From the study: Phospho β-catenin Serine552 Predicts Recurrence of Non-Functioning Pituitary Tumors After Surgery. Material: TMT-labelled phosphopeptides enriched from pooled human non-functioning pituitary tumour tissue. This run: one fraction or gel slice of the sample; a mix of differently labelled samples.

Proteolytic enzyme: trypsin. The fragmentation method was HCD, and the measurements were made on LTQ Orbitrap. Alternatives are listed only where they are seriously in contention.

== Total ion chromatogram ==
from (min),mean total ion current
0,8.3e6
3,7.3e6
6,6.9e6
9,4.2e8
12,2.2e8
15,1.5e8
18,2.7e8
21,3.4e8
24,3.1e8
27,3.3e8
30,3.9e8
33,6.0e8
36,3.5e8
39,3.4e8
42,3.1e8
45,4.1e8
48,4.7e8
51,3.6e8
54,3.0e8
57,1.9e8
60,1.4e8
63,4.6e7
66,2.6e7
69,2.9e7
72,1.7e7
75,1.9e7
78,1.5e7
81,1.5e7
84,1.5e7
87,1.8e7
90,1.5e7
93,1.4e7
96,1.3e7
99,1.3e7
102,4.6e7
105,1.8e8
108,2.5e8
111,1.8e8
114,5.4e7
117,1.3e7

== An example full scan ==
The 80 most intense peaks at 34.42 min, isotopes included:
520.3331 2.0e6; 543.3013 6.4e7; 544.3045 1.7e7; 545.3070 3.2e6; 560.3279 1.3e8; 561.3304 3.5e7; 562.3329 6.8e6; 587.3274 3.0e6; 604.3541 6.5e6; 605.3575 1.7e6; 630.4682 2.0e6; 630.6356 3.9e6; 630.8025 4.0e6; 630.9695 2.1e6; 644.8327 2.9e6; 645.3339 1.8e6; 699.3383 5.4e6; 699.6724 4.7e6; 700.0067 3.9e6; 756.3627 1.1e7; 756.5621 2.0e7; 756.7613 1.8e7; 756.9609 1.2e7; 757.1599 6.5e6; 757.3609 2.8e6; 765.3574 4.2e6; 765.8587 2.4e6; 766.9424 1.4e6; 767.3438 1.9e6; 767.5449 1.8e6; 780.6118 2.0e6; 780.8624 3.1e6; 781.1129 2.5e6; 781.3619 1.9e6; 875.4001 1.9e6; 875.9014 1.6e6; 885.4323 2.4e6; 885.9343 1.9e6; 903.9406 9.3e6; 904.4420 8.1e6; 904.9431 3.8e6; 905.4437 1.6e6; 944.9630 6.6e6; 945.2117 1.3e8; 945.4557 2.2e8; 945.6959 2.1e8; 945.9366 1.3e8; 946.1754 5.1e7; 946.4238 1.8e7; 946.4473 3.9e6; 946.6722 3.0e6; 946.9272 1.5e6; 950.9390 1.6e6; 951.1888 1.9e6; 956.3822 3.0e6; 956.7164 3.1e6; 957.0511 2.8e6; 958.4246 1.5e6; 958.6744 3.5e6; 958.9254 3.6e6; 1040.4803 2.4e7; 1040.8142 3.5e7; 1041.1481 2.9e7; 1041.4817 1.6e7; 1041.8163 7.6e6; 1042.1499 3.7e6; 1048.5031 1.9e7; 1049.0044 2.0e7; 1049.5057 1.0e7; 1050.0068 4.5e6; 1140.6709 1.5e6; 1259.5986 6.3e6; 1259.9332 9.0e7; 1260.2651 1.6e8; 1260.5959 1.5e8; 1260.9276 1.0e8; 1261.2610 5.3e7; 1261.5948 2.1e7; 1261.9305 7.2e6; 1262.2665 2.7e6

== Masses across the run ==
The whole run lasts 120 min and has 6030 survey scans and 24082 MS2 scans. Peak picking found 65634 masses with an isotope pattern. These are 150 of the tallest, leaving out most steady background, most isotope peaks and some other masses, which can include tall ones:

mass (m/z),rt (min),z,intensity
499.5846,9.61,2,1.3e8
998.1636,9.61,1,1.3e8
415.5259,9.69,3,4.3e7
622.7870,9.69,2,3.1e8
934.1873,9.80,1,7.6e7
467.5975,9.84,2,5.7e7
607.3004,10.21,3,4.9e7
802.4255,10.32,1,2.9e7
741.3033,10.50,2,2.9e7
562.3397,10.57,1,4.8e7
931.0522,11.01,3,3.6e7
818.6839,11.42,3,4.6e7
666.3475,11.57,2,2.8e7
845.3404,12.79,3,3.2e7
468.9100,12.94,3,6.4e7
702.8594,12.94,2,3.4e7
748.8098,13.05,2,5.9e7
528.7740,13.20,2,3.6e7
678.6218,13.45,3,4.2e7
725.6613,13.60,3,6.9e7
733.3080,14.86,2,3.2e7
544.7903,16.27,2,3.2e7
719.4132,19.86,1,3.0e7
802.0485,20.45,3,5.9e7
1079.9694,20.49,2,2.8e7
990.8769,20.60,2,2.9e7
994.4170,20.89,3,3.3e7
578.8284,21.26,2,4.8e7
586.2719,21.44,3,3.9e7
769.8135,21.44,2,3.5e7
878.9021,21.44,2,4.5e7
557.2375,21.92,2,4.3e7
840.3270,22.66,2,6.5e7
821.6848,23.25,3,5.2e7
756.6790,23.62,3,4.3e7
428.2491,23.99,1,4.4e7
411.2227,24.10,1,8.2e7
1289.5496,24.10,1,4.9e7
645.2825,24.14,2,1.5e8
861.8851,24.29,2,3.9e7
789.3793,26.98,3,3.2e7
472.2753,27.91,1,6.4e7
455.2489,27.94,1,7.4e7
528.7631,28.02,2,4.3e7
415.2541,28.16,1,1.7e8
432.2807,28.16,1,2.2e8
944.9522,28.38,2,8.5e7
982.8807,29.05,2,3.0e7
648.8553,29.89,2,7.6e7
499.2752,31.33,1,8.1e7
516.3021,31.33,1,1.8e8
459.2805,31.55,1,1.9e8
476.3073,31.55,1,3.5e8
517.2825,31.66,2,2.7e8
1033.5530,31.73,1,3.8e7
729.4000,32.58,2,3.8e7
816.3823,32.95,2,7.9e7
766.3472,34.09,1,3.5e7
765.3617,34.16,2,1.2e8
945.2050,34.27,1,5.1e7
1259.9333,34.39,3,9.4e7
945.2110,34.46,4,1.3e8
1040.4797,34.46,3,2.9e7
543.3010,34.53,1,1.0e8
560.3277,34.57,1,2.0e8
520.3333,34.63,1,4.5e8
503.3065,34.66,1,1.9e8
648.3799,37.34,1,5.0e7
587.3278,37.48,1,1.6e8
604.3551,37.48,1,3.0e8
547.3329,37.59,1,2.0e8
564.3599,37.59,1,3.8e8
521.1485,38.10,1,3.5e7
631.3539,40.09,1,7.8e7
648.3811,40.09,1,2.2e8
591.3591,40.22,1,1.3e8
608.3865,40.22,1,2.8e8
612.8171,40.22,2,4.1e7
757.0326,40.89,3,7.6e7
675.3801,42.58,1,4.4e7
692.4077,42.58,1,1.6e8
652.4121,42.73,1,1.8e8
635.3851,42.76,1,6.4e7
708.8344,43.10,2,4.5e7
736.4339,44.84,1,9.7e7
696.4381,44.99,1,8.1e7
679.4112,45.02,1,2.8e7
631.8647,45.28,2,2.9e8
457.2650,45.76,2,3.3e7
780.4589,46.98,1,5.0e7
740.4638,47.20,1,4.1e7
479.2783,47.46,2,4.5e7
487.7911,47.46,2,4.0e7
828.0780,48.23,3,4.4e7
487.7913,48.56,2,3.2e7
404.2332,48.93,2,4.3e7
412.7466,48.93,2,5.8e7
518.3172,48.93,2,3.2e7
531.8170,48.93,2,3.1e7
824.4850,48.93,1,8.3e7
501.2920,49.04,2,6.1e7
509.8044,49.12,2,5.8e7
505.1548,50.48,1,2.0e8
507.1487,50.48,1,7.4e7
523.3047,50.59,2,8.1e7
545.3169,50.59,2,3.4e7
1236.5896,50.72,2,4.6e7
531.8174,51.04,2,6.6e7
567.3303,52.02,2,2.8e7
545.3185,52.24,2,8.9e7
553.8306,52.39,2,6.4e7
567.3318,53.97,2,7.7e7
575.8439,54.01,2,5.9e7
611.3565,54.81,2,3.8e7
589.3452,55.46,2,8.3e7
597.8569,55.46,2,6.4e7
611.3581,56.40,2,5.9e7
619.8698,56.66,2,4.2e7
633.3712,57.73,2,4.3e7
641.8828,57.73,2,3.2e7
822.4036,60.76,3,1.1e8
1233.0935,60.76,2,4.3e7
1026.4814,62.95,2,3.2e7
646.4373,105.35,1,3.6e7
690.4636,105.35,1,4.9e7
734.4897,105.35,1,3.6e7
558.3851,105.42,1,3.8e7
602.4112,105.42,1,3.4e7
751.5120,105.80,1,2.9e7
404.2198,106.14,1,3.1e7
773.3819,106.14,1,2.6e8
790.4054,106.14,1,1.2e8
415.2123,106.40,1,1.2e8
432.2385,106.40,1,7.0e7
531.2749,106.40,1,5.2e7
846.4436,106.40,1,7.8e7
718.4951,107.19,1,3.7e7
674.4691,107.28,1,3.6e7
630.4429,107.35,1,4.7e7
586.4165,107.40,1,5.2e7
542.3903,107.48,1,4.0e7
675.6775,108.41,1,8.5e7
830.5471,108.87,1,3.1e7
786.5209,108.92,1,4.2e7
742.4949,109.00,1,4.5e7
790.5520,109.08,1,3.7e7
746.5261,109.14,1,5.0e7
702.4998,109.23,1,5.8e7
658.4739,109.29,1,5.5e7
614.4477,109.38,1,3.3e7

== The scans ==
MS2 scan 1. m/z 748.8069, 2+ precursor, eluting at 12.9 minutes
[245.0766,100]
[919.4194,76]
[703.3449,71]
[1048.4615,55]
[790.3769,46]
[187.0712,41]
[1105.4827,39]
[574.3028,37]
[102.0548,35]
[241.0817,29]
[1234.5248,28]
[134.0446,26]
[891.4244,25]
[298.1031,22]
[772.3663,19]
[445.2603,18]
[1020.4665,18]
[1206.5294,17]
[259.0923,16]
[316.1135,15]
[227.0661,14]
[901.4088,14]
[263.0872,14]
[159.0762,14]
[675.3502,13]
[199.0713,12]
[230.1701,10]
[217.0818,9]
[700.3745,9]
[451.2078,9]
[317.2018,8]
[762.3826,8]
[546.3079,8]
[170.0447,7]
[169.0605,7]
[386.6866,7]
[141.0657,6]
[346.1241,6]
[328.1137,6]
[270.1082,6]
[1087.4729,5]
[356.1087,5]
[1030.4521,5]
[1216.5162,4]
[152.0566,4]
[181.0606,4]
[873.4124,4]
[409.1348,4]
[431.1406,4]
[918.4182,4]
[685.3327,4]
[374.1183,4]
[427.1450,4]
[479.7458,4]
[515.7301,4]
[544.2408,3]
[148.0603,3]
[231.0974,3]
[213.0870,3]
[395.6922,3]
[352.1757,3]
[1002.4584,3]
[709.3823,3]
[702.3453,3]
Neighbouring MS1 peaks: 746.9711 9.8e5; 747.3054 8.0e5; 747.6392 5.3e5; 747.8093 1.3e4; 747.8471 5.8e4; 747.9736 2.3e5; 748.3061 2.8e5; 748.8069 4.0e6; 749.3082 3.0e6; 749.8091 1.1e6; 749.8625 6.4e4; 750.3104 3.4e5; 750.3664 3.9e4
Suggested sequence: (tmt)-SQEESEEGEED
Confidence: 0.99
Ions assigned: {"134.0446": "y1", "263.0872": "y2", "317.2018": "b1", "445.2603": "b2", "574.3028": "b3", "703.3449": "b4", "790.3769": "b5", "919.4194": "b6", "1048.4615": "b7", "1105.4827": "b8", "1234.5248": "b9", "245.0766": "y2-H2O", "374.1183": "y3-H2O", "431.1406": "y4-H2O", "685.3327": "b4-H2O", "772.3663": "b5-H2O", "901.4088": "b6-H2O", "1030.4521": "b7-H2O", "1087.4729": "b8-H2O", "1216.5162": "b9-H2O", "546.3079": "a3", "675.3502": "a4", "762.3826": "a5", "891.4244": "a6", "1020.4665": "a7", "1206.5294": "a9", "159.0762": "internal EG-CO", "169.0605": "internal EG-H2O", "187.0712": "internal EG", "199.0713": "internal ES-H2O", "217.0818": "internal ES", "231.0974": "internal EE-CO", "241.0817": "internal EE-H2O", "259.0923": "internal EE", "298.1031": "internal EEG-H2O", "316.1135": "internal EEG", "328.1137": "internal EES-H2O", "346.1241": "internal EES", "102.0548": "immonium E", "230.1701": "cleaved tag"}

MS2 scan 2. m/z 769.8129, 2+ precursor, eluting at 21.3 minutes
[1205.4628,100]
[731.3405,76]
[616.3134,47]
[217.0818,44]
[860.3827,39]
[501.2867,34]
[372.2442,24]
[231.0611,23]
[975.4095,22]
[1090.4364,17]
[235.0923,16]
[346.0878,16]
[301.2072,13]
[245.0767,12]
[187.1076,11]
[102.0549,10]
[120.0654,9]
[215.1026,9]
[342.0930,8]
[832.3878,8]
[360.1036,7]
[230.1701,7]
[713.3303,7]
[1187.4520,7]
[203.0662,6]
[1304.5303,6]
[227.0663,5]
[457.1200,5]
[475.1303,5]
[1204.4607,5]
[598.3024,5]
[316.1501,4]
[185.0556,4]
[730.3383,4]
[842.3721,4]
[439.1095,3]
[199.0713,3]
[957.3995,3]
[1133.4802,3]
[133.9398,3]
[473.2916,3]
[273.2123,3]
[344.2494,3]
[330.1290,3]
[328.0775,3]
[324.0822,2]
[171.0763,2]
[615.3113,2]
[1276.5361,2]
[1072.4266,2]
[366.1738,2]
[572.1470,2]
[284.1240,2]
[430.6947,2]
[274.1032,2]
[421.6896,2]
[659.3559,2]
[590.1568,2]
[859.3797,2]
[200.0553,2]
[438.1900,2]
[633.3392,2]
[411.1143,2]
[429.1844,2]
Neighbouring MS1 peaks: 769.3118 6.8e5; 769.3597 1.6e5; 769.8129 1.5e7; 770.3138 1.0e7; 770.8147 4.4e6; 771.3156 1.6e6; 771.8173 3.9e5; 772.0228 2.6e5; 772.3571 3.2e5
Suggested sequence: (tmt)-AAEDDEDDDVDT
Confidence: 0.99
Ions assigned: {"120.0654": "y1", "235.0923": "y2", "301.2072": "b1", "372.2442": "b2", "501.2867": "b3", "616.3134": "b4", "731.3405": "b5", "860.3827": "b6", "975.4095": "b7", "1090.4364": "b8", "1205.4628": "b9", "1304.5303": "b10", "102.0549": "y1-H2O", "217.0818": "y2-H2O", "316.1501": "y3-H2O", "598.3024": "b4-H2O", "713.3303": "b5-H2O", "842.3721": "b6-H2O", "957.3995": "b7-H2O", "1072.4266": "b8-H2O", "1187.4520": "b9-H2O", "273.2123": "a1", "344.2494": "a2", "473.2916": "a3", "832.3878": "a6", "1276.5361": "a10", "187.1076": "internal DV-CO", "203.0662": "internal DD-CO", "215.1026": "internal DV", "227.0663": "internal ED-H2O", "231.0611": "internal DD", "245.0767": "internal ED", "330.1290": "internal DDV", "342.0930": "internal EDD-H2O", "346.0878": "internal DDD", "360.1036": "internal EDD", "475.1303": "internal DDED", "230.1701": "cleaved tag"}

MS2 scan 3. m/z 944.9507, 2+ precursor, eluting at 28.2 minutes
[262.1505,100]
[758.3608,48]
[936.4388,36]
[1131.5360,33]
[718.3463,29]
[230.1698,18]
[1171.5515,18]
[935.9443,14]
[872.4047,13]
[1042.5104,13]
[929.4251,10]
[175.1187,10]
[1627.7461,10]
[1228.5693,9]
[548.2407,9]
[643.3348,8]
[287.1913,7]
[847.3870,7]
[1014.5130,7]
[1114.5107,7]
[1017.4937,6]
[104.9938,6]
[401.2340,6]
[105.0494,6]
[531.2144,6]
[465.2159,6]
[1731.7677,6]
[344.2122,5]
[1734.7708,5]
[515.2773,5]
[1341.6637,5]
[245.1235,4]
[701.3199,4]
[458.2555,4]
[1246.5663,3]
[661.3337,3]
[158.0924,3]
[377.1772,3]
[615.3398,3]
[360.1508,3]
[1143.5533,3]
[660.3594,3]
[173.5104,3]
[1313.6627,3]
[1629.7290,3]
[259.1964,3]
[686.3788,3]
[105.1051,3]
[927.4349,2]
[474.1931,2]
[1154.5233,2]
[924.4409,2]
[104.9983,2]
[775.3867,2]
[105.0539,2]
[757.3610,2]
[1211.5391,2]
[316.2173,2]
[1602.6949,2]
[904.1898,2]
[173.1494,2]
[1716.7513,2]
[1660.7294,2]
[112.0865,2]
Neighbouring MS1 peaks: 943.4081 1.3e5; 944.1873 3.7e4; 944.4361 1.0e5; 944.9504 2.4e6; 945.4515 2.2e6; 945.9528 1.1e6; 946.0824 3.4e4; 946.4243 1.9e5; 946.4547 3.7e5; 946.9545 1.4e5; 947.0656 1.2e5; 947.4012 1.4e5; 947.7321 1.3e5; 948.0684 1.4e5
Suggested sequence: (tmt)-GGGGGQDNGLEGLGNDSR
Confidence: 0.99
Ions assigned: {"175.1187": "y1", "262.1505": "y2", "377.1772": "y3", "548.2407": "y5", "718.3463": "y7", "847.3870": "y8", "1017.4937": "y10", "1131.5360": "y11", "1246.5663": "y12", "1602.6949": "y17", "287.1913": "b1", "344.2122": "b2", "401.2340": "b3", "458.2555": "b4", "515.2773": "b5", "643.3348": "b6", "758.3608": "b7", "872.4047": "b8", "929.4251": "b9", "1042.5104": "b10", "1171.5515": "b11", "1228.5693": "b12", "1341.6637": "b13", "1627.7461": "b16", "158.0924": "y1-NH3", "245.1235": "y2-NH3", "360.1508": "y3-NH3", "474.1931": "y4-NH3", "531.2144": "y5-NH3", "701.3199": "y7-NH3", "1114.5107": "y11-NH3", "1154.5233": "b11-NH3", "1211.5391": "b12-NH3", "259.1964": "a1", "316.2173": "a2", "615.3398": "a6", "1014.5130": "a10", "1143.5533": "a11", "1313.6627": "a13", "935.9443": "prec-H2O++", "936.4388": "prec-NH3++", "112.0865": "immonium R-NH3", "230.1698": "cleaved tag"}

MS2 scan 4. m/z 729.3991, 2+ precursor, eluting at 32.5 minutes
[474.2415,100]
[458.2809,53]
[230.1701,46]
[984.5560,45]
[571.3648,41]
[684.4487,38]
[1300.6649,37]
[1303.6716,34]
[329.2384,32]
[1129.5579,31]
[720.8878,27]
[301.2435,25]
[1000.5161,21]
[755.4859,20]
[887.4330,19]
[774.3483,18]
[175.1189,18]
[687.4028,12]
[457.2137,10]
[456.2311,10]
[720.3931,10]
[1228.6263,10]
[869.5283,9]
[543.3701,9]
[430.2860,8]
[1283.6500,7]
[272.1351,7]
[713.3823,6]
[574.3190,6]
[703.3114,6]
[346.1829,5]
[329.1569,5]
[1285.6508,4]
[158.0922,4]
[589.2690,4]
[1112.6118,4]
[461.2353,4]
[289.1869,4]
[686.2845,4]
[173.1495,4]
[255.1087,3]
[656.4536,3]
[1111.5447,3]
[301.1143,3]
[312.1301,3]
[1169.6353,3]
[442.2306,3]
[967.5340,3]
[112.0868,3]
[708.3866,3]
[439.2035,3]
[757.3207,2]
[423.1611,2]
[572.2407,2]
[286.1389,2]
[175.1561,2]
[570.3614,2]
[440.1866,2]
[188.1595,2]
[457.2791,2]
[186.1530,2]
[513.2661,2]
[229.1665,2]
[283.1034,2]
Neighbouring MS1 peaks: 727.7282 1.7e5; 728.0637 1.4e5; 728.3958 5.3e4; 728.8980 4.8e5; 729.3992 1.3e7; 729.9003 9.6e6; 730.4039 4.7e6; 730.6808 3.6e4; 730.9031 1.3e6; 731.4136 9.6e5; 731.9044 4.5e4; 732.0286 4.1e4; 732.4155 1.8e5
Suggested sequence: (tmt)-VEIIANDQGNR
Confidence: 0.85
Other contenders: (tmt)-VEILANDQGNR - 0.10
The sequence fits with Ile and with Leu.
Ions assigned (first sequence): {"175.1189": "y1", "346.1829": "y3", "474.2415": "y4", "589.2690": "y5", "703.3114": "y6", "774.3483": "y7", "887.4330": "y8", "1000.5161": "y9", "1129.5579": "y10", "329.2384": "b1", "458.2809": "b2", "571.3648": "b3", "684.4487": "b4", "755.4859": "b5", "869.5283": "b6", "984.5560": "b7", "1112.6118": "b8", "1169.6353": "b9", "158.0922": "y1-NH3", "272.1351": "y2-NH3", "329.1569": "y3-NH3", "456.2311": "y4-H2O", "457.2137": "y4-NH3", "572.2407": "y5-NH3", "686.2845": "y6-NH3", "757.3207": "y7-NH3", "1111.5447": "y10-H2O", "967.5340": "b7-NH3", "301.2435": "a1", "430.2860": "a2", "543.3701": "a3", "656.4536": "a4", "720.3931": "prec-H2O++", "720.8878": "prec-NH3++", "301.1143": "internal AND", "112.0868": "immonium R-NH3", "230.1701": "cleaved tag"}

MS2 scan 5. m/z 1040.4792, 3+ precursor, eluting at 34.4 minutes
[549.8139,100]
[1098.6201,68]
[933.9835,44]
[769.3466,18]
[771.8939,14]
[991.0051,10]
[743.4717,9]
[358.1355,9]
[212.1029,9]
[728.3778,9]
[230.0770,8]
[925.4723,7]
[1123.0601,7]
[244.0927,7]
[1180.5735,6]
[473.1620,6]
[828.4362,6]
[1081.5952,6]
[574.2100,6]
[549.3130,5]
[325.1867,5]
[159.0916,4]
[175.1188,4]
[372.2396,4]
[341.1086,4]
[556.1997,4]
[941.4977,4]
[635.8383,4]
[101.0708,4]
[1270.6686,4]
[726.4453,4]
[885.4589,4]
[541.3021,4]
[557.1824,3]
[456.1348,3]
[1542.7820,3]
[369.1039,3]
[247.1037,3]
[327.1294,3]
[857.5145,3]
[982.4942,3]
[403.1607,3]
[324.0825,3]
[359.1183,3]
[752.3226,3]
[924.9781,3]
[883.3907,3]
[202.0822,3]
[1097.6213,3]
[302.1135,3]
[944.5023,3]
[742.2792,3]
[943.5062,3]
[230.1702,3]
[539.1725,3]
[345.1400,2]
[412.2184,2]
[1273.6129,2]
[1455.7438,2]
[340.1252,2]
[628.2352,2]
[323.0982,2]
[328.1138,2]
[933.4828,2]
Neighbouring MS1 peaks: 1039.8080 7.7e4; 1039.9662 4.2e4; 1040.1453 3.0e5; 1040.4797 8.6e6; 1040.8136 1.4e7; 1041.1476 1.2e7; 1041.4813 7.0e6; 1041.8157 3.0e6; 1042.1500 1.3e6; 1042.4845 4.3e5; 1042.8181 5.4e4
Suggested sequence: NDQDTWDYTNPNLSGQGDPGSNPNK(tmt)R
Confidence: 0.99
Ions assigned: {"175.1188": "y1", "743.4717": "y4", "372.2396": "y4++", "857.5145": "y5", "1098.6201": "y8", "549.8139": "y8++", "1270.6686": "y10", "635.8383": "y10++", "1455.7438": "y12", "728.3778": "y12++", "1542.7820": "y13", "771.8939": "y13++", "828.4362": "y14++", "885.4589": "y15++", "933.9835": "y16++", "991.0051": "y17++", "1123.0601": "y19++", "1180.5735": "y20++", "1273.6129": "y21++", "230.0770": "b2", "358.1355": "b3", "473.1620": "b4", "574.2100": "b5", "726.4453": "y4-NH3", "1081.5952": "y8-NH3", "541.3021": "y8-NH3++", "924.9781": "y16-H2O++", "925.4723": "y16-NH3++", "982.4942": "y17-NH3++", "340.1252": "b3-H2O", "341.1086": "b3-NH3", "456.1348": "b4-NH3", "556.1997": "b5-H2O", "557.1824": "b5-NH3", "742.2792": "b6-H2O", "202.0822": "a2", "212.1029": "internal NP", "244.0927": "internal DQ", "302.1135": "internal WD", "325.1867": "internal PNL", "327.1294": "internal GDPG", "345.1400": "internal QDT", "359.1183": "internal DQD", "403.1607": "internal DTW", "412.2184": "internal PNLS", "101.0708": "immonium Q", "159.0916": "immonium W", "230.1702": "cleaved tag"}

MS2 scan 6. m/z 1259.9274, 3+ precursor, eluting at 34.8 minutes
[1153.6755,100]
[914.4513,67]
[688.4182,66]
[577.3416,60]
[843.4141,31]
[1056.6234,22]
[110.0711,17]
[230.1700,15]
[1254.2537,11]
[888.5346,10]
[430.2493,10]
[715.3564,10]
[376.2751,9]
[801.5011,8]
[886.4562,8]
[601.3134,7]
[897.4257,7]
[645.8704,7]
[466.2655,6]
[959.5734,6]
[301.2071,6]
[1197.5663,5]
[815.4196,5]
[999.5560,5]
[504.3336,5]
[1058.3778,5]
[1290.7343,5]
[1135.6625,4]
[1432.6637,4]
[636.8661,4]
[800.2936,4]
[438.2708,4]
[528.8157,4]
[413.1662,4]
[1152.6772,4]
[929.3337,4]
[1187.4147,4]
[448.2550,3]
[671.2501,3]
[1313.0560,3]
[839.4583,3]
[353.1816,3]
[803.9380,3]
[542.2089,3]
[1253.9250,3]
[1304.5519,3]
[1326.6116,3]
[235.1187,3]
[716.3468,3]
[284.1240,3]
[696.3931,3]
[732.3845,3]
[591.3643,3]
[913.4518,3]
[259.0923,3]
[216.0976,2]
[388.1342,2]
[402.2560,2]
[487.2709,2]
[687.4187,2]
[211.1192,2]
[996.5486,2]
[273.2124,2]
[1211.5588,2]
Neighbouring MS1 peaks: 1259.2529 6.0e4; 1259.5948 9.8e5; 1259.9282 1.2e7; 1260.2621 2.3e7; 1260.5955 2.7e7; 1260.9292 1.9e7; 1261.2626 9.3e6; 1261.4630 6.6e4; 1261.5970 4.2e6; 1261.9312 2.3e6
Suggested sequence: (tmt)-AEGNNQAPGEEEEEEEEATNTHPPASLPSQK(tmt)
Confidence: 0.99
Ions assigned: {"376.2751": "y1", "504.3336": "y2", "591.3643": "y3", "688.4182": "y4", "801.5011": "y5", "888.5346": "y6", "959.5734": "y7", "1056.6234": "y8", "528.8157": "y8++", "1153.6755": "y9", "577.3416": "y9++", "1290.7343": "y10", "645.8704": "y10++", "696.3931": "y11++", "803.9380": "y13++", "839.4583": "y14++", "1432.6637": "y24++", "301.2071": "b1", "430.2493": "b2", "487.2709": "b3", "601.3134": "b4", "715.3564": "b5", "843.4141": "b6", "914.4513": "b7", "1197.5663": "b10", "1326.6116": "b11", "1313.0560": "b22++", "1135.6625": "y9-H2O", "636.8661": "y10-H2O++", "897.4257": "b7-NH3", "273.2124": "a1", "402.2560": "a2", "815.4196": "a6", "886.4562": "a7", "1253.9250": "prec-H2O+++", "1254.2537": "prec-NH3+++", "216.0976": "internal TN", "235.1187": "internal HP", "259.0923": "internal EE", "284.1240": "internal PGE", "353.1816": "internal PPAS", "388.1342": "internal EEE", "413.1662": "internal PGEE", "466.2655": "internal PPASL", "542.2089": "internal PGEEE", "671.2501": "internal PGEEEE", "110.0711": "immonium H", "230.1700": "cleaved tag"}

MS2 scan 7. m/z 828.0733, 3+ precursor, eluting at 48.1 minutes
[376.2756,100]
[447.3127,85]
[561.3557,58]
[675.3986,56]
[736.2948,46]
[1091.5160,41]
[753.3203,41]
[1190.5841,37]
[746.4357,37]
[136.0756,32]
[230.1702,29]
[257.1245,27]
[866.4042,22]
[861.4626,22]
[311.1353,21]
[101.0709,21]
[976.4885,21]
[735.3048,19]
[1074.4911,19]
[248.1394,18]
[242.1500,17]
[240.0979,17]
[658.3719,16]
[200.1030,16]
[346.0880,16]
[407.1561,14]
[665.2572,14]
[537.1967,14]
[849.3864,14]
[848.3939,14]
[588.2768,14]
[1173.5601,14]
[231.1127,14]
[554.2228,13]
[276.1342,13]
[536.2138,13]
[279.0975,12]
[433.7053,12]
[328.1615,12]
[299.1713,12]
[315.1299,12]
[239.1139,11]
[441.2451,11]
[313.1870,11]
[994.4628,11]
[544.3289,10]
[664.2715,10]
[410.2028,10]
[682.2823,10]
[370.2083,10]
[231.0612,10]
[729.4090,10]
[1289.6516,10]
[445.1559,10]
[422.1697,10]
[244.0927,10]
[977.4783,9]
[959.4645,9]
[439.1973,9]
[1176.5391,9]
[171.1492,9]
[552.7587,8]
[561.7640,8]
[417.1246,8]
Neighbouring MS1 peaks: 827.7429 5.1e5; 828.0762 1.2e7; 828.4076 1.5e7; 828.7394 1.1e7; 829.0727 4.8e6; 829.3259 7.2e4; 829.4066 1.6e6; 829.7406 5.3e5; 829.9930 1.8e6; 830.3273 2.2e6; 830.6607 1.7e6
Suggested sequence: QFYDQALQQAVVDDDANNAK(tmt)
Confidence: 0.99
Ions assigned: {"376.2756": "y1", "447.3127": "y2", "561.3557": "y3", "675.3986": "y4", "746.4357": "y5", "861.4626": "y6", "976.4885": "y7", "1091.5160": "y8", "1190.5841": "y9", "1289.6516": "y10", "276.1342": "b2", "439.1973": "b3", "554.2228": "b4", "682.2823": "b5", "753.3203": "b6", "866.4042": "b7", "994.4628": "b8", "544.3289": "y3-NH3", "658.3719": "y4-NH3", "729.4090": "y5-NH3", "959.4645": "y7-NH3", "1074.4911": "y8-NH3", "1173.5601": "y9-NH3", "422.1697": "b3-NH3", "536.2138": "b4-H2O", "537.1967": "b4-NH3", "664.2715": "b5-H2O", "665.2572": "b5-NH3", "735.3048": "b6-H2O", "736.2948": "b6-NH3", "848.3939": "b7-H2O", "1176.5391": "b10-NH3", "101.0709": "a1", "248.1394": "a2", "200.1030": "internal QA", "231.0612": "internal DD", "242.1500": "internal LQ", "244.0927": "internal DQ", "257.1245": "internal QQ", "279.0975": "internal YD", "299.1713": "internal QAV", "313.1870": "internal QAL", "315.1299": "internal DQA", "328.1615": "internal QQA", "346.0880": "internal DDD", "370.2083": "internal LQQ", "407.1561": "internal YDQ", "417.1246": "internal DDDA", "441.2451": "internal QALQ", "445.1559": "internal VDDD", "136.0756": "immonium Y", "230.1702": "cleaved tag"}

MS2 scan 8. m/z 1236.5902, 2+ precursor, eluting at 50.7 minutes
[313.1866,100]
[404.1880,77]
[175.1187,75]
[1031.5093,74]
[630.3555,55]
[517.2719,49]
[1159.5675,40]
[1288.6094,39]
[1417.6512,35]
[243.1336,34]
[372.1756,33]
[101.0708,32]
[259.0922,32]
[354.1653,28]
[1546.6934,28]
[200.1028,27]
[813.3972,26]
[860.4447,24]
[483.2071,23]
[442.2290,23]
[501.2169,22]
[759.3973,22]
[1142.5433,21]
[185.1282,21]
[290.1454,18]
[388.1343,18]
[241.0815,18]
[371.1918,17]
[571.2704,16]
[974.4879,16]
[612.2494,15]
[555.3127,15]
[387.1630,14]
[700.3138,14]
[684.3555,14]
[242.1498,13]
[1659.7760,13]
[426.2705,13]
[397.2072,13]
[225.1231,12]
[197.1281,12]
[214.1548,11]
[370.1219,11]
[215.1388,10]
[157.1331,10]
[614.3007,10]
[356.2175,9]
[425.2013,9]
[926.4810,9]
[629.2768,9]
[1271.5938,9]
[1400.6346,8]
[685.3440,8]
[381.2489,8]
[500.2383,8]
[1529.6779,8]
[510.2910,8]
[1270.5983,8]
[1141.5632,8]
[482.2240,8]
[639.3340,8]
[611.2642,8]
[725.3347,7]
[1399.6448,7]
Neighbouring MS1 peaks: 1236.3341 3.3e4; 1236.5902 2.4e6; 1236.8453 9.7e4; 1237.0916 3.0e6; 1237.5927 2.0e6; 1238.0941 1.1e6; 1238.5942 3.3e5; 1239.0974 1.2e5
Suggested sequence: IAQLEEELEEEQGNTELINDR
Confidence: 0.99
Ions assigned: {"175.1187": "y1", "290.1454": "y2", "404.1880": "y3", "517.2719": "y4", "630.3555": "y5", "759.3973": "y6", "860.4447": "y7", "974.4879": "y8", "1031.5093": "y9", "1159.5675": "y10", "1288.6094": "y11", "1417.6512": "y12", "1546.6934": "y13", "1659.7760": "y14", "185.1282": "b2", "313.1866": "b3", "426.2705": "b4", "555.3127": "b5", "684.3555": "b6", "813.3972": "b7", "926.4810": "b8", "387.1630": "y3-NH3", "1141.5632": "y10-H2O", "1142.5433": "y10-NH3", "1270.5983": "y11-H2O", "1271.5938": "y11-NH3", "1399.6448": "y12-H2O", "1400.6346": "y12-NH3", "1529.6779": "y13-NH3", "157.1331": "a2", "200.1028": "internal AQ", "214.1548": "internal QL-CO", "215.1388": "internal LE-CO", "225.1231": "internal LE-H2O", "241.0815": "internal EE-H2O", "242.1498": "internal QL", "243.1336": "internal LE", "259.0922": "internal EE", "354.1653": "internal LEE-H2O", "356.2175": "internal ELI", "370.1219": "internal EEE-H2O", "371.1918": "internal QLE", "372.1756": "internal LEE", "388.1343": "internal EEE", "442.2290": "internal AQLE", "501.2169": "internal LEEE", "101.0708": "immonium Q"}

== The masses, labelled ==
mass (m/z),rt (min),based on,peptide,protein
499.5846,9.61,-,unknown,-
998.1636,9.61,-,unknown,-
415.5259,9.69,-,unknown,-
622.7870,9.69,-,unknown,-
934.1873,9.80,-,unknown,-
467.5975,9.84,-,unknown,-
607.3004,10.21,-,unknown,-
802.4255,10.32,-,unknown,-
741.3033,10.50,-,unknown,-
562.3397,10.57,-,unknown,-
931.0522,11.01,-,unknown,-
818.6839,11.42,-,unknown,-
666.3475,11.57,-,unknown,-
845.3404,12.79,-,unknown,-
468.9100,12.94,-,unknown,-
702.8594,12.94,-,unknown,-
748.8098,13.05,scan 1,(tmt)-SQEESEEGEED,CHGB
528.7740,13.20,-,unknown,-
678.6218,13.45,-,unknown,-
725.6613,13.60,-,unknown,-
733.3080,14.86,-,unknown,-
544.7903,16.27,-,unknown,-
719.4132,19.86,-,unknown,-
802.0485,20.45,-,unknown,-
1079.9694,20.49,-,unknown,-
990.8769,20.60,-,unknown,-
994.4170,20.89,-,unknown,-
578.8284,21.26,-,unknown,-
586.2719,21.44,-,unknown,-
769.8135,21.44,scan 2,(tmt)-AAEDDEDDDVDT,PTMA
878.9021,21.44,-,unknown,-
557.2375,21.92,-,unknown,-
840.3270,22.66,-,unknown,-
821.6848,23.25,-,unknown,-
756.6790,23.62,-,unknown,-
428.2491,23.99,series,"likely a PEG-type polymer or detergent, one of a series with steps of C2H4O",-
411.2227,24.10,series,"likely a PEG-type polymer or detergent, one of a series with steps of C2H4O",-
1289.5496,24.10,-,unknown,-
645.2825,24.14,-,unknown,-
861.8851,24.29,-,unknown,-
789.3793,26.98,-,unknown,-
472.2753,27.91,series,"likely a PEG-type polymer or detergent, one of a series with steps of C2H4O",-
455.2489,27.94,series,"likely a PEG-type polymer or detergent, one of a series with steps of C2H4O",-
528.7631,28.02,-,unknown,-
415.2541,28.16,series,"likely a PEG-type polymer or detergent, one of a series with steps of C2H4O",-
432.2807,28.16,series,"likely a PEG-type polymer or detergent, one of a series with steps of C2H4O",-
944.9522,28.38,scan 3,(tmt)-GGGGGQDNGLEGLGNDSR,SNRNP70
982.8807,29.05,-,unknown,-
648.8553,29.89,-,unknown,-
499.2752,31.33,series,"likely a PEG-type polymer or detergent, one of a series with steps of C2H4O",-
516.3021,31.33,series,"likely a PEG-type polymer or detergent, one of a series with steps of C2H4O",-
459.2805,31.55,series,"likely a PEG-type polymer or detergent, one of a series with steps of C2H4O",-
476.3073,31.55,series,"likely a PEG-type polymer or detergent, one of a series with steps of C2H4O",-
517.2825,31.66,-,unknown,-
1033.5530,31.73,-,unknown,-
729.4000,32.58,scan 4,(tmt)-VEIIANDQGNR,HSPA8 (or a close relative)
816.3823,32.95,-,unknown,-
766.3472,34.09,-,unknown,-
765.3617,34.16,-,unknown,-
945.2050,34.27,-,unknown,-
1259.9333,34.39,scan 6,(tmt)-AEGNNQAPGEEEEEEEEATNTHPPASLPSQK(tmt),CHGA
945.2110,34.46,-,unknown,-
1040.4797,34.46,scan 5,NDQDTWDYTNPNLSGQGDPGSNPNK(tmt)R,HNRNPL
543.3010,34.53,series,"likely a PEG-type polymer or detergent, one of a series with steps of C2H4O",-
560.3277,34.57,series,"likely a PEG-type polymer or detergent, one of a series with steps of C2H4O",-
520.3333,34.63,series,"likely a PEG-type polymer or detergent, one of a series with steps of C2H4O",-
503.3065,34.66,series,"likely a PEG-type polymer or detergent, one of a series with steps of C2H4O",-
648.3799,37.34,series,"likely a PEG-type polymer or detergent, one of a series with steps of C2H4O",-
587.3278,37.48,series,"likely a PEG-type polymer or detergent, one of a series with steps of C2H4O",-
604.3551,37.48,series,"likely a PEG-type polymer or detergent, one of a series with steps of C2H4O",-
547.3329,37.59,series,"likely a PEG-type polymer or detergent, one of a series with steps of C2H4O",-
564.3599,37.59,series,"likely a PEG-type polymer or detergent, one of a series with steps of C2H4O",-
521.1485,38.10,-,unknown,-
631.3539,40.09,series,"likely a PEG-type polymer or detergent, one of a series with steps of C2H4O",-
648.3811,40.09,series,"likely a PEG-type polymer or detergent, one of a series with steps of C2H4O",-
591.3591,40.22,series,"likely a PEG-type polymer or detergent, one of a series with steps of C2H4O",-
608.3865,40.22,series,"likely a PEG-type polymer or detergent, one of a series with steps of C2H4O",-
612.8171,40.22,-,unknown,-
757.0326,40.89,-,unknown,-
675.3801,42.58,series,"likely a PEG-type polymer or detergent, one of a series with steps of C2H4O",-
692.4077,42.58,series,"likely a PEG-type polymer or detergent, one of a series with steps of C2H4O",-
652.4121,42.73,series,"likely a PEG-type polymer or detergent, one of a series with steps of C2H4O",-
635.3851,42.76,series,"likely a PEG-type polymer or detergent, one of a series with steps of C2H4O",-
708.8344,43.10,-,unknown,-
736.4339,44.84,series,"likely a PEG-type polymer or detergent, one of a series with steps of C2H4O",-
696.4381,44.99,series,"likely a PEG-type polymer or detergent, one of a series with steps of C2H4O",-
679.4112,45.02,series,"likely a PEG-type polymer or detergent, one of a series with steps of C2H4O",-
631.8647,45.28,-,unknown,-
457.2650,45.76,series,"likely a PEG-type polymer or detergent, one of a series with steps of C2H4O",-
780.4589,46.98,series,"likely a PEG-type polymer or detergent, one of a series with steps of C2H4O",-
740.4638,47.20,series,"likely a PEG-type polymer or detergent, one of a series with steps of C2H4O",-
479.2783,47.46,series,"likely a PEG-type polymer or detergent, one of a series with steps of C2H4O",-
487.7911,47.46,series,"likely a PEG-type polymer or detergent, one of a series with steps of C2H4O",-
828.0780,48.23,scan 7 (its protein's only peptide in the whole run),QFYDQALQQAVVDDDANNAK(tmt),CD81 (rests on one peptide)
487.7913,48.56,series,"likely a PEG-type polymer or detergent, one of a series with steps of C2H4O",-
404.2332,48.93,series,"likely a PEG-type polymer or detergent, one of a series with steps of C2H4O",-
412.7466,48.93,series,"likely a PEG-type polymer or detergent, one of a series with steps of C2H4O",-
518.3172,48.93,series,"likely a PEG-type polymer or detergent, one of a series with steps of C2H4O",-
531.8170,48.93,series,"likely a PEG-type polymer or detergent, one of a series with steps of C2H4O",-
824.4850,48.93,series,"likely a PEG-type polymer or detergent, one of a series with steps of C2H4O",-
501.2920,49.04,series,"likely a PEG-type polymer or detergent, one of a series with steps of C2H4O",-
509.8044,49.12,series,"likely a PEG-type polymer or detergent, one of a series with steps of C2H4O",-
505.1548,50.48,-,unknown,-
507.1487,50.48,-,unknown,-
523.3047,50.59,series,"likely a PEG-type polymer or detergent, one of a series with steps of C2H4O",-
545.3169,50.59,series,"likely a PEG-type polymer or detergent, one of a series with steps of C2H4O",-
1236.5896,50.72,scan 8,IAQLEEELEEEQGNTELINDR,MYH9
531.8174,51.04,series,"likely a PEG-type polymer or detergent, one of a series with steps of C2H4O",-
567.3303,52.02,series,"likely a PEG-type polymer or detergent, one of a series with steps of C2H4O",-
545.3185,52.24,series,"likely a PEG-type polymer or detergent, one of a series with steps of C2H4O",-
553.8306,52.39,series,"likely a PEG-type polymer or detergent, one of a series with steps of C2H4O",-
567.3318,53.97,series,"likely a PEG-type polymer or detergent, one of a series with steps of C2H4O",-
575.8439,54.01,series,"likely a PEG-type polymer or detergent, one of a series with steps of C2H4O",-
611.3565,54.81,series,"likely a PEG-type polymer or detergent, one of a series with steps of C2H4O",-
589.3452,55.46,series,"likely a PEG-type polymer or detergent, one of a series with steps of C2H4O",-
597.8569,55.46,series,"likely a PEG-type polymer or detergent, one of a series with steps of C2H4O",-
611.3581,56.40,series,"likely a PEG-type polymer or detergent, one of a series with steps of C2H4O",-
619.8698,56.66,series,"likely a PEG-type polymer or detergent, one of a series with steps of C2H4O",-
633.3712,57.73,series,"likely a PEG-type polymer or detergent, one of a series with steps of C2H4O",-
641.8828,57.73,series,"likely a PEG-type polymer or detergent, one of a series with steps of C2H4O",-
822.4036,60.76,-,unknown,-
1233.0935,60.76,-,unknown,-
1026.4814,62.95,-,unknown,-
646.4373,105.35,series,"likely a PEG-type polymer or detergent, one of a series with steps of C2H4O",-
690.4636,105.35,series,"likely a PEG-type polymer or detergent, one of a series with steps of C2H4O",-
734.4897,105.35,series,"likely a PEG-type polymer or detergent, one of a series with steps of C2H4O",-
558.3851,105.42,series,"likely a PEG-type polymer or detergent, one of a series with steps of C2H4O",-
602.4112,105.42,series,"likely a PEG-type polymer or detergent, one of a series with steps of C2H4O",-
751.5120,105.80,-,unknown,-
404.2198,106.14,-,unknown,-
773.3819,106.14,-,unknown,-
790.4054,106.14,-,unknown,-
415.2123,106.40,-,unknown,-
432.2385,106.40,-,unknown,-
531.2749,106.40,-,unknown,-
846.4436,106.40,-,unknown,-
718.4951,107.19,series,"likely a PEG-type polymer or detergent, one of a series with steps of C2H4O",-
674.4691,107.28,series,"likely a PEG-type polymer or detergent, one of a series with steps of C2H4O",-
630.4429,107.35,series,"likely a PEG-type polymer or detergent, one of a series with steps of C2H4O",-
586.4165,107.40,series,"likely a PEG-type polymer or detergent, one of a series with steps of C2H4O",-
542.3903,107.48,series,"likely a PEG-type polymer or detergent, one of a series with steps of C2H4O",-
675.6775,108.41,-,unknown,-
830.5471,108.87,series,"likely a PEG-type polymer or detergent, one of a series with steps of C2H4O",-
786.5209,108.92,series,"likely a PEG-type polymer or detergent, one of a series with steps of C2H4O",-
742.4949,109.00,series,"likely a PEG-type polymer or detergent, one of a series with steps of C2H4O",-
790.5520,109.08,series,"likely a PEG-type polymer or detergent, one of a series with steps of C2H4O",-
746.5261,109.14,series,"likely a PEG-type polymer or detergent, one of a series with steps of C2H4O",-
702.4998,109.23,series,"likely a PEG-type polymer or detergent, one of a series with steps of C2H4O",-
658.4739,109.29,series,"likely a PEG-type polymer or detergent, one of a series with steps of C2H4O",-
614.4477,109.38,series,"likely a PEG-type polymer or detergent, one of a series with steps of C2H4O",-

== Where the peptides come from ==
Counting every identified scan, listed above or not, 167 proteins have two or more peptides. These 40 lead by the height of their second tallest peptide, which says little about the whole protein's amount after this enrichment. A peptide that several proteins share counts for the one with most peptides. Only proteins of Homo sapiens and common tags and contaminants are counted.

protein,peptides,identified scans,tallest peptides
"Serine/arginine repetitive matrix protein 2 (SRRM2, Q9UQ35)",28,41,2.2e7 1.4e7 8.9e6
"Transcriptional activator protein Pur-alpha (PURA, Q00577)",11,17,2.1e7 1.4e7 3.6e6
"Secretogranin-1 (CHGB, P05060)",26,60,5.9e7 1.3e7 1.2e7
"Prothymosin alpha (PTMA, P06454)",5,7,3.5e7 9.5e6 4.5e6
"Heterogeneous nuclear ribonucleoprotein L (HNRNPL, P14866)",5,11,2.9e7 7.4e6 1.2e6
"Albumin (ALB, P02768)",15,23,1.9e7 7.2e6 1.2e6
"Chromogranin-A (CHGA, P10645)",18,47,9.4e7 6.6e6 1.3e6
"Heat shock protein HSP 90-alpha (HSP90AA1, P07900) (or a close relative)",4,6,9.6e6 6.4e6 2.3e6
"Fibrinogen beta chain (FGB, P02675)",5,13,1.7e7 5.1e6 2.7e6
"Nuclear ubiquitous casein and cyclin-dependent kinase substrate 1 (NUCKS1, Q9H1E3)",6,17,2.0e7 4.7e6 1.2e6
"Transcription elongation factor A protein-like 3 (TCEAL3, Q969E4)",5,12,5.1e6 4.1e6 1.2e6
"Ubiquitin carboxyl-terminal hydrolase 39 (USP39, Q53GS9)",3,3,4.5e6 4.0e6 2.2e4
"Collagen alpha-2(I) chain (COL1A2, P08123)",3,4,8.6e6 3.9e6 5.2e5
"Desmin (DES, P17661)",5,6,5.6e6 3.8e6 2.9e5
"14-3-3 protein epsilon (YWHAE, P62258)",3,10,6.5e6 3.7e6 1.8e6
"Bcl-2-associated transcription factor 1 (BCLAF1, Q9NYF8)",3,4,1.2e7 3.7e6 5.8e5
"MARCKS-related protein (MARCKSL1, P49006)",2,4,1.6e7 3.5e6
"Serine/arginine repetitive matrix protein 1 (SRRM1, Q8IYB3)",9,18,6.0e6 3.1e6 2.8e6
"Microtubule-associated protein 1B (MAP1B, P46821)",6,16,8.4e6 3.1e6 2.7e6
"Vimentin (VIM, P08670)",6,11,4.9e6 3.0e6 7.9e5
"14-3-3 protein zeta/delta (YWHAZ, P63104)",3,4,3.1e6 3.0e6 1.5e6
"Soluble lamin-associated protein of 75 kDa (FAM169A, Q9Y6X4)",4,11,5.5e6 2.6e6 9.0e5
"Calmodulin-1 (CALM1, P0DP23)",2,2,9.3e6 2.5e6
"14-3-3 protein theta (YWHAQ, P27348)",3,6,1.9e7 2.3e6 1.9e5
"Protein PML (PML, P29590)",3,7,2.6e6 2.1e6 3.1e5
"Myosin-11 (MYH11, P35749)",5,5,7.5e6 2.1e6 1.8e6
"Tubulin alpha-1A chain (TUBA1A, Q71U36) (or a close relative)",5,16,2.4e6 2.0e6 1.5e6
"Glyceraldehyde-3-phosphate dehydrogenase (GAPDH, P04406)",4,4,2.0e6 1.9e6 1.1e6
"Ras and Rab interactor 1 (RIN1, Q13671)",3,4,2.5e6 1.9e6 2.9e5
"Protein polybromo-1 (PBRM1, Q86U86)",2,3,2.7e6 1.9e6
"Actin, cytoplasmic 2 (ACTG1, P63261) (or a close relative)",6,10,9.7e6 1.8e6 8.2e5
"14-3-3 protein beta/alpha (YWHAB, P31946)",3,3,5.1e6 1.8e6 2.7e5
"Transcriptional regulator protein Pur-beta (PURB, Q96QR8)",2,2,4.8e6 1.7e6
"Thyroid hormone receptor-associated protein 3 (THRAP3, Q9Y2W1)",3,7,4.2e6 1.6e6 0
"Secretogranin-2 (SCG2, P13521)",6,7,6.0e6 1.5e6 1.1e6
"Filamin-A (FLNA, P21333)",7,53,2.1e6 1.4e6 1.4e6
"Pro-opiomelanocortin (POMC, P01189)",3,15,2.8e6 1.4e6 1.2e6
"Glycophorin-C (GYPC, P04921)",3,6,2.3e6 1.4e6 1.6e5
"Catenin delta-1 (CTNND1, O60716)",2,3,1.7e6 1.3e6
"E3 ubiquitin-protein ligase HUWE1 (HUWE1, Q7Z6Z7)",5,5,1.7e6 1.2e6 6.5e5